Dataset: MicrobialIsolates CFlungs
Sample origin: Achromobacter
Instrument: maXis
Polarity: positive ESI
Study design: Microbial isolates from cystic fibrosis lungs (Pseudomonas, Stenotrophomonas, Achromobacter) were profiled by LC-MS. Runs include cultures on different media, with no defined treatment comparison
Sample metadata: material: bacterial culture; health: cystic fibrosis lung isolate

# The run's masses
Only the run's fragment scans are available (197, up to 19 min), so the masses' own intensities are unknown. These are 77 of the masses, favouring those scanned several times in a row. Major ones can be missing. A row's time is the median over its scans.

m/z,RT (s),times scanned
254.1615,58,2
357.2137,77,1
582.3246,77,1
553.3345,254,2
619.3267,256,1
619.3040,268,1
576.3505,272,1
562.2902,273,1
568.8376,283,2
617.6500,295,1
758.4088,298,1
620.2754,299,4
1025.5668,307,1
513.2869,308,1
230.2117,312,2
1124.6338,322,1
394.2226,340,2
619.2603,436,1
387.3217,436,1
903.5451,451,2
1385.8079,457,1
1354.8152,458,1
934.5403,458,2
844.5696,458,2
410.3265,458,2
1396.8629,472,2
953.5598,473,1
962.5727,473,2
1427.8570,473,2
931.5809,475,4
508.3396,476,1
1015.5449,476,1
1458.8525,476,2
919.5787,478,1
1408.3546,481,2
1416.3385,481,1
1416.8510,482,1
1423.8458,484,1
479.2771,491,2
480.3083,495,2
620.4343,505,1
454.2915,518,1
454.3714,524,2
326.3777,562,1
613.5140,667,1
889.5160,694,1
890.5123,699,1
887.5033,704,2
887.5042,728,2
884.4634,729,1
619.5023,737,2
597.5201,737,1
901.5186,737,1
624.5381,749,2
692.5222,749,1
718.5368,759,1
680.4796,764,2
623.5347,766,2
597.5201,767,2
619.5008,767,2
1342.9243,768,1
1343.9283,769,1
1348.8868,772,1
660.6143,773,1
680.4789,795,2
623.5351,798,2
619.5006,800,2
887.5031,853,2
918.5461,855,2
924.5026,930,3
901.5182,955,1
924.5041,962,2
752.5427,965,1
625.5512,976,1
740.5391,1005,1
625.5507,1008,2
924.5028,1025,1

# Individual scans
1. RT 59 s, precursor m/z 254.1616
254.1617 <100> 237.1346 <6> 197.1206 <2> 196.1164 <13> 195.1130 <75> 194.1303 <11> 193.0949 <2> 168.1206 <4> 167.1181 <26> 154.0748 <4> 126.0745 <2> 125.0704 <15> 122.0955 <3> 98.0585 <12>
[M+H]+ of C11H19N5O2; a weak lead is Verpacamide A, NC(N)=NCCCC1NC(=O)C2CCCN2C1=O or something close to it. (p = 0.68). Likely class: Carboxylic acids and derivatives.
Peak assignments: m/z 122.0955 C8H12N+; m/z 125.0704 C6H9N2O+; m/z 167.1181 C9H15N2O+; m/z 194.1303 C10H16N3O+; m/z 195.1130 C10H15N2O2+; m/z 237.1346 C11H17N4O2+; m/z 254.1617 C11H20N5O2+ precursor

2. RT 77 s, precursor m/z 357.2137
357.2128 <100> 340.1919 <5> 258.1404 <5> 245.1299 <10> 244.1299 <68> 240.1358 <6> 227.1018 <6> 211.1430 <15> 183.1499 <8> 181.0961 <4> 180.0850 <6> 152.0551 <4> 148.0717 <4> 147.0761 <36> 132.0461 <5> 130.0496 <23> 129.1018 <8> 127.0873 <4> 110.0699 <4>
[M+H]+ of C16H28N4O5; a weak lead is Ile-Pro-Gln, CCC(C)C(N)C(=O)N1CCCC1C(=O)NC(CCC(N)=O)C(=O)O or something close to it. (p = 0.52).
Possible structures for C16H28N4O5 [M+H]+ (probability): Ile-Pro-Gln, CCC(C)C(N)C(=O)N1CCCC1C(=O)NC(CCC(N)=O)C(=O)O (0.26); Leu-Pro-Gln, CC(C)CC(N)C(=O)N1CCCC1C(=O)NC(CCC(N)=O)C(=O)O (0.15); not listed (0.59)
Peak assignments: m/z 110.0699 C5H8N3+; m/z 127.0873 C6H11N2O+; m/z 129.1018 C6H13N2O+; m/z 130.0496 C5H8NO3+; m/z 147.0761 C5H11N2O3+; m/z 148.0717 C4H10N3O3+; m/z 152.0551 C4H10NO5+; m/z 181.0961 C9H13N2O2+; m/z 183.1499 C10H19N2O+; m/z 211.1430 C11H19N2O2+; m/z 227.1018 C10H15N2O4+; m/z 244.1299 C10H18N3O4+; m/z 245.1299 C14H17N2O2+; m/z 357.2128 C16H29N4O5+ precursor

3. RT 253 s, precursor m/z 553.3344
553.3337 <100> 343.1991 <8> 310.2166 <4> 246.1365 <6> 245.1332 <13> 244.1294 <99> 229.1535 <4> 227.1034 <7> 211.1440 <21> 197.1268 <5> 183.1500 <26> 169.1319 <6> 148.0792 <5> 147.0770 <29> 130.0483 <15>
[M+H]+ of C26H44N6O7; a weak lead is CC(C)CC(N)C(=O)N1CCCC1C(=O)NC(C(=O)N1CCCC1C(=O)NC(CCC(N)=O)C(=O)O)C(C)C or something close to it. (p = 0.54).
Peak assignments: m/z 147.0770 C5H11N2O3+; m/z 183.1500 C10H19N2O+; m/z 211.1440 C11H19N2O2+; m/z 229.1535 C11H21N2O3+; m/z 244.1294 C10H18N3O4+; m/z 310.2166 C21H28NO+; m/z 553.3337 C26H45N6O7+ precursor

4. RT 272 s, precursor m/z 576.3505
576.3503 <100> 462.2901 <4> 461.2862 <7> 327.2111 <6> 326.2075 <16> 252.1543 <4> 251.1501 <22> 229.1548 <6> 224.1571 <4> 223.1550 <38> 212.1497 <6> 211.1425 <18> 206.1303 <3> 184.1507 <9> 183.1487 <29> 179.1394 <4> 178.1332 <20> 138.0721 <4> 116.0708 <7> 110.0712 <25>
[M+H]+ of C28H45N7O6; a weak lead is CC(C)CC(NC(=O)C1CCCN1C(=O)C(CC(C)C)NC(=O)C(N)Cc1cnc[nH]1)C(=O)N1CCCC1C(=O)O or something close to it. (p = 0.51). Likely class: Polypeptides.
Peak assignments: m/z 110.0712 C5H8N3+; m/z 116.0708 C5H10NO2+; m/z 178.1332 C10H16N3+; m/z 183.1487 C10H19N2O+; m/z 212.1497 C9H18N5O+; m/z 229.1548 C11H21N2O3+; m/z 462.2901 C27H36N5O2+; m/z 576.3503 C28H46N7O6+ precursor

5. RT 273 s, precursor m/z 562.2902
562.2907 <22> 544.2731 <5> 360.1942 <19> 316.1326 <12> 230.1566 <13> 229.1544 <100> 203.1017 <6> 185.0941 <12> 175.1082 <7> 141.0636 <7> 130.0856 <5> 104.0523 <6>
Ion C24H44N5O8S+, likely [M+H]+ of C24H43N5O8S; structure open. (p = 0.91).
Peak assignments: m/z 104.0523 C4H10NS+; m/z 130.0856 C6H12NO2+; m/z 175.1082 C7H15N2O3+; m/z 203.1017 C8H15N2O4+; m/z 229.1544 C11H21N2O3+; m/z 316.1326 C13H22N3O4S+; m/z 562.2907 C24H44N5O8S+ precursor

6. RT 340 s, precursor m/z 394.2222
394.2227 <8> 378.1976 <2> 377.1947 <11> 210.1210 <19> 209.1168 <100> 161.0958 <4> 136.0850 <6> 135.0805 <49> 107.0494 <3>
C21H28O6, seen as [M+NH4]+. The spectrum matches Bisphenol A bis(2,3-dihydroxypropyl) ether, C(O)C(O)COc1ccc(C(C)(C)c2ccc(OCC(O)CO)cc2)cc1 (MSI level 2). Stereochemistry is not determined.
Peak assignments: m/z 107.0494 C7H7O+; m/z 135.0805 C9H11O+; m/z 209.1168 C12H17O3+; m/z 377.1947 C21H29O6+; m/z 394.2227 C21H32NO6+ precursor

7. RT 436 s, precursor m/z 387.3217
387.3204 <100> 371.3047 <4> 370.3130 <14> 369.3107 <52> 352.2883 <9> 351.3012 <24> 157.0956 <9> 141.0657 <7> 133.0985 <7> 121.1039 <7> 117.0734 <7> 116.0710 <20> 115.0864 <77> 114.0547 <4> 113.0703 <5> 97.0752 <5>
[M+H]+ of C21H42N2O4; a weak lead is 3-hydroxyhexadecanoyl ornithine, CCCCCCCCCCCCCC(O)CC(=O)NC(CCCN)C(=O)O or something close to it. (p = 0.60). Likely class: Carboxylic acids and derivatives.
Peak assignments: m/z 97.0752 C5H9N2+; m/z 113.0703 C5H9N2O+; m/z 114.0547 C5H8NO2+; m/z 115.0864 C5H11N2O+; m/z 116.0710 C5H10NO2+; m/z 133.0985 C5H13N2O2+; m/z 141.0657 C6H9N2O2+; m/z 157.0956 C7H13N2O2+; m/z 351.3012 C21H39N2O2+; m/z 369.3107 C21H41N2O3+; m/z 387.3204 C21H43N2O4+ precursor

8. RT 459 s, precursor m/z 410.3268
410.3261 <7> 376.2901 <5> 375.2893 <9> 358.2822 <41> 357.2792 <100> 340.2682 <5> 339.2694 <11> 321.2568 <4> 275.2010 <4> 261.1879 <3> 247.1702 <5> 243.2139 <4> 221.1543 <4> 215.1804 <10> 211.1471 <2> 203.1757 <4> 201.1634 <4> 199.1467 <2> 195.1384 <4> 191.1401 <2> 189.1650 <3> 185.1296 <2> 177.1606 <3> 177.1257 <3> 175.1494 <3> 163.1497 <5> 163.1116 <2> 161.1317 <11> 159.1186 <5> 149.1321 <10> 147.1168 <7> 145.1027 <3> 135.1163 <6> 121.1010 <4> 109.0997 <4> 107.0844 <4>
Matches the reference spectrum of Deoxycholic acid. Formula C24H40O4, ion [M+NH4]+, structure CC(CCC(=O)O)C1CCC2C3CCC4CC(O)CCC4(C)C3CC(O)C12C. Alternative with the same formula: ChenoDeoxyCholic acid (CC(CCC(=O)O)C1CCC2C3C(O)CC4CC(O)CCC4(C)C3CCC12C). (Lipids and lipid-like molecules / Steroids and steroid derivatives).
Peak assignments: m/z 107.0844 C8H11+; m/z 109.0997 C8H13+; m/z 121.1010 C9H13+; m/z 135.1163 C10H15+; m/z 145.1027 C11H13+; m/z 147.1168 C11H15+; m/z 149.1321 C11H17+; m/z 161.1317 C12H17+; m/z 175.1494 C13H19+; m/z 189.1650 C14H21+; m/z 195.1384 C12H19O2+; m/z 201.1634 C15H21+; m/z 215.1804 C16H23+; m/z 221.1543 C14H21O2+; m/z 321.2568 C24H33+; m/z 339.2694 C24H35O+; m/z 357.2792 C24H37O2+; m/z 375.2893 C24H39O3+; m/z 410.3261 C24H44NO4+ precursor

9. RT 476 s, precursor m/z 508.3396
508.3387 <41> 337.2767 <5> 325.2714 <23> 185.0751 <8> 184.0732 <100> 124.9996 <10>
Probably LPC 17:1, C25H50NO7P, as [M+H]+. (p = 0.82).
Peak assignments: m/z 124.9996 C2H6O4P+; m/z 184.0732 C5H15NO4P+; m/z 325.2714 C20H37O3+; m/z 508.3387 C25H51NO7P+ precursor

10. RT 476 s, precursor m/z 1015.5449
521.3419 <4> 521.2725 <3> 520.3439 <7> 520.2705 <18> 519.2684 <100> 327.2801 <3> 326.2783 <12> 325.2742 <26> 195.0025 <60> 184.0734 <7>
Tentatively the lipid LPG 17:1 (C23H45O9P, [2M+Na]+). This ion alone may not settle the call. (p = 0.66).
Peak assignments: m/z 195.0025 C3H9NaO6P+

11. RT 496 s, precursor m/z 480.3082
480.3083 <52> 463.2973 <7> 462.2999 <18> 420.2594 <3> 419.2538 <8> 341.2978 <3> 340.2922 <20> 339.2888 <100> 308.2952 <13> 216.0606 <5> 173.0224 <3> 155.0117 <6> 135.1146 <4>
LPE 18:1, C23H46NO7P, [M+H]+; lysophosphatidylethanolamine by its class-specific fragments. The chain is known only by its carbons and double bonds.
Peak assignments: m/z 308.2952 C20H38NO+; m/z 339.2888 C21H39O3+; m/z 419.2538 C21H40O6P+; m/z 462.2999 C23H45NO6P+; m/z 480.3083 C23H47NO7P+ precursor

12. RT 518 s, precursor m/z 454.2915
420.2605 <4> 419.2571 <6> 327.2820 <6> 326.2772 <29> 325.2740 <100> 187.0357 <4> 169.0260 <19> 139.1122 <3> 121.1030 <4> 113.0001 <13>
Tentatively the lipid LPA 18:1 (C21H41O7P, [M+NH4]+). (p = 0.66).
Peak assignments: m/z 113.0001 CH6O4P+; m/z 169.0260 C4H10O5P+; m/z 325.2740 C20H37O3+; m/z 419.2571 C21H40O6P+

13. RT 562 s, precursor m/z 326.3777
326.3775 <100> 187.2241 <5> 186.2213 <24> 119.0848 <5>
[M]+ of C22H48N: Didecyl-dimethylammonium, CCCCCCCCCC[N+](C)(C)CCCCCCCCCC, or an isomer much like it. (p = 0.90). Likely class: Organonitrogen compounds.
Peak assignments: m/z 186.2213 C12H28N+; m/z 326.3775 C22H48N+ precursor

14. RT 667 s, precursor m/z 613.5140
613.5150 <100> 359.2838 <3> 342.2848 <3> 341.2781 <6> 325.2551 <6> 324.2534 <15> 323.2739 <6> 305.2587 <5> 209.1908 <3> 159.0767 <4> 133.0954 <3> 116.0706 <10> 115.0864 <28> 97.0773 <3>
Ion C35H69N2O6+, likely [M+H]+ of C35H68N2O6; structure open. (p = 0.96). Likely class: Carboxylic acids and derivatives.
Possible structures for C35H68N2O6 [M+H]+ (probability): CCCCCCCCCCCCCC(O)CC(=O)OC(CCCCCCCCCCC)CC(=O)NC(CCCN)C(=O)O (in silico) (0.20); not listed (0.80)
Peak assignments: m/z 97.0773 C5H9N2+; m/z 115.0864 C5H11N2O+; m/z 116.0706 C5H10NO2+; m/z 133.0954 C5H13N2O2+; m/z 159.0767 C6H11N2O3+; m/z 209.1908 C14H25O+; m/z 305.2587 C19H33N2O+; m/z 323.2739 C24H35+; m/z 324.2534 C19H34NO3+; m/z 341.2781 C19H37N2O3+; m/z 613.5150 C35H69N2O6+ precursor

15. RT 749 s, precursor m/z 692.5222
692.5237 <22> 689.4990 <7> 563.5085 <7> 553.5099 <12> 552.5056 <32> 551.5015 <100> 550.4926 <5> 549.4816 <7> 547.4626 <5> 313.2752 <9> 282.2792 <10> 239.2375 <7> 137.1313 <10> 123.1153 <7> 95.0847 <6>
PE 32:0, C37H74NO8P, [M+H]+; phosphatidylethanolamine by its class-specific fragments. Sum composition; the individual chains are not resolved.
Peak assignments: m/z 95.0847 C7H11+; m/z 123.1153 C9H15+; m/z 137.1313 C10H17+; m/z 239.2375 C16H31O+; m/z 282.2792 C18H36NO+; m/z 313.2752 C19H37O3+; m/z 550.4926 C31H69NO4P+; m/z 551.5015 C35H67O4+; m/z 563.5085 C36H67O4+; m/z 692.5237 C37H75NO8P+ precursor

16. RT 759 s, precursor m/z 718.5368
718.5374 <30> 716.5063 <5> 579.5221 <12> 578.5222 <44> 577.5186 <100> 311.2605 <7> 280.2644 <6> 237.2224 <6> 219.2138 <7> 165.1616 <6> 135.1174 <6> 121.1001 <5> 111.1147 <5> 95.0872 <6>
phosphatidylethanolamine; PE 34:1; C39H76NO8P; [M+H]+. Only the total of carbons and double bonds is known.
Peak assignments: m/z 121.1001 C9H13+; m/z 135.1174 C10H15+; m/z 237.2224 C16H29O+; m/z 280.2644 C18H34NO+; m/z 577.5186 C37H69O4+; m/z 718.5374 C39H77NO8P+ precursor

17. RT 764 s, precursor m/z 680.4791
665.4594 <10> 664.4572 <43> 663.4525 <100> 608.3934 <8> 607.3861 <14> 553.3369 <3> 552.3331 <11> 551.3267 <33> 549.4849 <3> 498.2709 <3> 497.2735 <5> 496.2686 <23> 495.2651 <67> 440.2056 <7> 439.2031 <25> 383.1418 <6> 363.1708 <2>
[M+NH4]+ of C42H63O4P, probably Tris(2,4-di-tert-butylphenyl)phosphate, CC(C)(C)c1ccc(OP(=O)(Oc2ccc(C(C)(C)C)cc2C(C)(C)C)Oc2ccc(C(C)(C)C)cc2C(C)(C)C)c(C(C)(C)C)c1. (p = 0.79). Likely class: Organic phosphoric acids and derivatives.
Possible structures for C42H63O4P [M+NH4]+ (probability): Tris(2,4-di-tert-butylphenyl)phosphate, CC(C)(C)c1ccc(OP(=O)(Oc2ccc(C(C)(C)C)cc2C(C)(C)C)Oc2ccc(C(C)(C)C)cc2C(C)(C)C)c(C(C)(C)C)c1 (0.79); not listed (0.21)
Peak assignments: m/z 383.1418 C22H24O4P+; m/z 439.2031 C26H32O4P+; m/z 495.2651 C30H40O4P+; m/z 551.3267 C34H48O4P+; m/z 607.3861 C38H56O4P+; m/z 663.4525 C42H64O4P+

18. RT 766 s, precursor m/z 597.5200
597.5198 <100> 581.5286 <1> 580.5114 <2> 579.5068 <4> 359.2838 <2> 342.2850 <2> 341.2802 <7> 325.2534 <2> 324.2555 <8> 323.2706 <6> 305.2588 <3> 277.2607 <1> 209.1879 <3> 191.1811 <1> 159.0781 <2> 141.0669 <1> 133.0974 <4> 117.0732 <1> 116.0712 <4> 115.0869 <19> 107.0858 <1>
Ion C35H69N2O5+, likely [M+H]+ of C35H68N2O5; structure open. (p = 0.98).
Possible structures for C35H68N2O5 [M+H]+ (probability): CCCCCCCCCCCCCCCC(=O)OC(CCCCCCCCCCC)CC(=O)NC(CCCN)C(=O)O (in silico) (0.19); CCCCCCCCCCCCCCCC(=O)OC(CCCCCC)CCCCCCC(=O)NC(CCCN)C(=O)O (0.04); CCCCCCCCCCCCCCCC(=O)NCCCC(NC(=O)CC(O)CCCCCCCCCCC)C(=O)O (in silico) (0.03); not listed (0.74)
Peak assignments: m/z 107.0858 C8H11+; m/z 115.0869 C5H11N2O+; m/z 116.0712 C5H10NO2+; m/z 133.0974 C5H13N2O2+; m/z 141.0669 C6H9N2O2+; m/z 191.1811 C14H23+; m/z 209.1879 C14H25O+; m/z 277.2607 C18H33N2+; m/z 305.2588 C19H33N2O+; m/z 325.2534 C23H33O+; m/z 341.2802 C19H37N2O3+; m/z 579.5068 C35H67N2O4+; m/z 597.5198 C35H69N2O5+ precursor

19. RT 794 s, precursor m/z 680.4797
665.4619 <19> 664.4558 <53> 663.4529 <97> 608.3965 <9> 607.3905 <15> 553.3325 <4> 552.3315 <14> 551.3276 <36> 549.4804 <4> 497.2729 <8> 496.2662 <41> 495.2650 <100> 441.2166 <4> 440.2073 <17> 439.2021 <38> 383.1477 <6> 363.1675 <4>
[M+NH4]+ of C42H63O4P, probably Tris(2,4-di-tert-butylphenyl)phosphate, CC(C)(C)c1ccc(OP(=O)(Oc2ccc(C(C)(C)C)cc2C(C)(C)C)Oc2ccc(C(C)(C)C)cc2C(C)(C)C)c(C(C)(C)C)c1. (p = 0.79). Likely class: Organic phosphoric acids and derivatives.
Possible structures for C42H63O4P [M+NH4]+ (probability): Tris(2,4-di-tert-butylphenyl)phosphate, CC(C)(C)c1ccc(OP(=O)(Oc2ccc(C(C)(C)C)cc2C(C)(C)C)Oc2ccc(C(C)(C)C)cc2C(C)(C)C)c(C(C)(C)C)c1 (0.79); not listed (0.21)
Peak assignments: m/z 439.2021 C26H32O4P+; m/z 495.2650 C30H40O4P+; m/z 551.3276 C34H48O4P+; m/z 607.3905 C38H56O4P+; m/z 663.4529 C42H64O4P+

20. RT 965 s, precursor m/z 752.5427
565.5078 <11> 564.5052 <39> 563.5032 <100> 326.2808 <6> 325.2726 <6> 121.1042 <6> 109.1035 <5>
phosphatidylglycerol (or its isomer BMP); PG 33:1; C39H75O10P; [M+NH4]+. Sum composition; the individual chains are not resolved.
Peak assignments: m/z 325.2726 C20H37O3+; m/z 563.5032 C36H67O4+

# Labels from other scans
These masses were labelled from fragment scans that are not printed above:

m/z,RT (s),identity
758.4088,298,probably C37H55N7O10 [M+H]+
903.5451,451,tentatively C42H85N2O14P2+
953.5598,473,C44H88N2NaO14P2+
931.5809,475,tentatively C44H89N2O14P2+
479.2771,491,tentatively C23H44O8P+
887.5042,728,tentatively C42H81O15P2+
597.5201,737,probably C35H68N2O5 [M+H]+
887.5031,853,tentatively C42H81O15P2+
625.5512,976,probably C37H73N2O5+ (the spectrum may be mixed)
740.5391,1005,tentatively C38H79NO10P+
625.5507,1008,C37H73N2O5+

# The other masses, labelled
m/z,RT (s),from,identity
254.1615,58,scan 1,"tentatively Verpacamide A or an isomer, C11H19N5O2 [M+H]+"
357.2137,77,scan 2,"tentatively Ile-Pro-Gln or an isomer, C16H28N4O5 [M+H]+"
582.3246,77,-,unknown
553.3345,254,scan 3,"tentatively CC(C)CC(N)C(=O)N1CCCC1C(=O)NC(C(=O)N1CCCC1C(=O)NC(CCC(N)=O)C(=O)O)C(C)C or an isomer, C26H44N6O7 [M+H]+"
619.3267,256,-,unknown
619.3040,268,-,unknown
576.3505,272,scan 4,"tentatively CC(C)CC(NC(=O)C1CCCN1C(=O)C(CC(C)C)NC(=O)C(N)Cc1cnc[nH]1)C(=O)N1CCCC1C(=O)O or an isomer, C28H45N7O6 [M+H]+"
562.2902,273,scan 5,probably C24H43N5O8S [M+H]+
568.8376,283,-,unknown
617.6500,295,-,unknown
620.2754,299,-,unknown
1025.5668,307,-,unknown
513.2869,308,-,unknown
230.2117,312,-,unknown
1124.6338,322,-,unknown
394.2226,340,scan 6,"putatively Bisphenol A bis(2,3-dihydroxypropyl) ether, C21H28O6 [M+NH4]+, usually a lab contaminant"
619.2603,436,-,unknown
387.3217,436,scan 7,"tentatively 3-hydroxyhexadecanoyl ornithine or an isomer, C21H42N2O4 [M+H]+"
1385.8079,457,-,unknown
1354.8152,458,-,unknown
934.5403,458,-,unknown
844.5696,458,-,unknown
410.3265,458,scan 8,"putatively Deoxycholic acid or an isomer, C24H40O4 [M+NH4]+"
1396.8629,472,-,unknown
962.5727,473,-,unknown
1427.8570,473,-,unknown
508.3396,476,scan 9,"likely LPC 17:1, C25H50NO7P [M+H]+"
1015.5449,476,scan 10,"tentatively LPG 17:1, C23H45O9P [2M+Na]+"
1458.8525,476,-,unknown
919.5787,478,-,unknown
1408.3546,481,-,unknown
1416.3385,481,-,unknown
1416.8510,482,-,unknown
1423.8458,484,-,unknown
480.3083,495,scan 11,"LPE 18:1, C23H46NO7P [M+H]+"
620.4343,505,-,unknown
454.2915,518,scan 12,"tentatively LPA 18:1, C21H41O7P [M+NH4]+"
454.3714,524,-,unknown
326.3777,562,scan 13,"Didecyl-dimethylammonium or an isomer, C22H48N [M]+, usually a lab contaminant"
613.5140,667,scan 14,probably C35H68N2O6 [M+H]+
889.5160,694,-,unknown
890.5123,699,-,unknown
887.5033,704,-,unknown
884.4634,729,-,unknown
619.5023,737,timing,probably [M+Na]+ of the molecule that gives 597.5201 (C35H68N2O5)
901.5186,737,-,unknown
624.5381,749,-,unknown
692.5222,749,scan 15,"PE 32:0, C37H74NO8P [M+H]+"
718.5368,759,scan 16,"PE 34:1, C39H76NO8P [M+H]+"
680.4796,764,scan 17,"likely Tris(2,4-di-tert-butylphenyl)phosphate, C42H63O4P [M+NH4]+, usually a lab contaminant"
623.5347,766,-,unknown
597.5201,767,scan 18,probably C35H68N2O5 [M+H]+
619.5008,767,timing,probably [M+Na]+ of the molecule that gives 597.5201 (C35H68N2O5)
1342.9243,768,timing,"probably [2M+NH4]+ of the molecule that gives 680.4796 (likely Tris(2,4-di-tert-butylphenyl)phosphate), usually a lab contaminant"
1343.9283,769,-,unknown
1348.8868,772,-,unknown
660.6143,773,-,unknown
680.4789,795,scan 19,"likely Tris(2,4-di-tert-butylphenyl)phosphate, C42H63O4P [M+NH4]+, usually a lab contaminant"
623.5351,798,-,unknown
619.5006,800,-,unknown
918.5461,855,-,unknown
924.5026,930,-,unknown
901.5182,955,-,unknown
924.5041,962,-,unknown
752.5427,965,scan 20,"PG 33:1 or its isomer BMP, C39H75O10P [M+NH4]+"
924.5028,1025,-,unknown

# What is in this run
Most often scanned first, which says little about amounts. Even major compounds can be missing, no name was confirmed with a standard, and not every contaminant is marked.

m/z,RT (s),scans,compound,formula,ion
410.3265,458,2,putatively Deoxycholic acid or an isomer,C24H40O4,[M+NH4]+
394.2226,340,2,"putatively Bisphenol A bis(2,3-dihydroxypropyl) ether, usually a lab contaminant",C21H28O6,[M+NH4]+
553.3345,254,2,tentatively CC(C)CC(N)C(=O)N1CCCC1C(=O)NC(C(=O)N1CCCC1C(=O)NC(CCC(N)=O)C(=O)O)C(C)C or an isomer,C26H44N6O7,[M+H]+
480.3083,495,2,LPE 18:1,C23H46NO7P,[M+H]+
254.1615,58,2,tentatively Verpacamide A or an isomer,C11H19N5O2,[M+H]+
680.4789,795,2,"likely Tris(2,4-di-tert-butylphenyl)phosphate, usually a lab contaminant",C42H63O4P,[M+NH4]+
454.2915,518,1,tentatively LPA 18:1,C21H41O7P,[M+NH4]+
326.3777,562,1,"Didecyl-dimethylammonium or an isomer, usually a lab contaminant",C22H48N,[M]+
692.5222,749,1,PE 32:0,C37H74NO8P,[M+H]+
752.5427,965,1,PG 33:1 or its isomer BMP,C39H75O10P,[M+NH4]+
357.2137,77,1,tentatively Ile-Pro-Gln or an isomer,C16H28N4O5,[M+H]+
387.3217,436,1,tentatively 3-hydroxyhexadecanoyl ornithine or an isomer,C21H42N2O4,[M+H]+
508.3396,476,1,likely LPC 17:1,C25H50NO7P,[M+H]+
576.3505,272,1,tentatively CC(C)CC(NC(=O)C1CCCN1C(=O)C(CC(C)C)NC(=O)C(N)Cc1cnc[nH]1)C(=O)N1CCCC1C(=O)O or an isomer,C28H45N7O6,[M+H]+
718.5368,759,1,PE 34:1,C39H76NO8P,[M+H]+
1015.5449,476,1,tentatively LPG 17:1,C23H45O9P,[2M+Na]+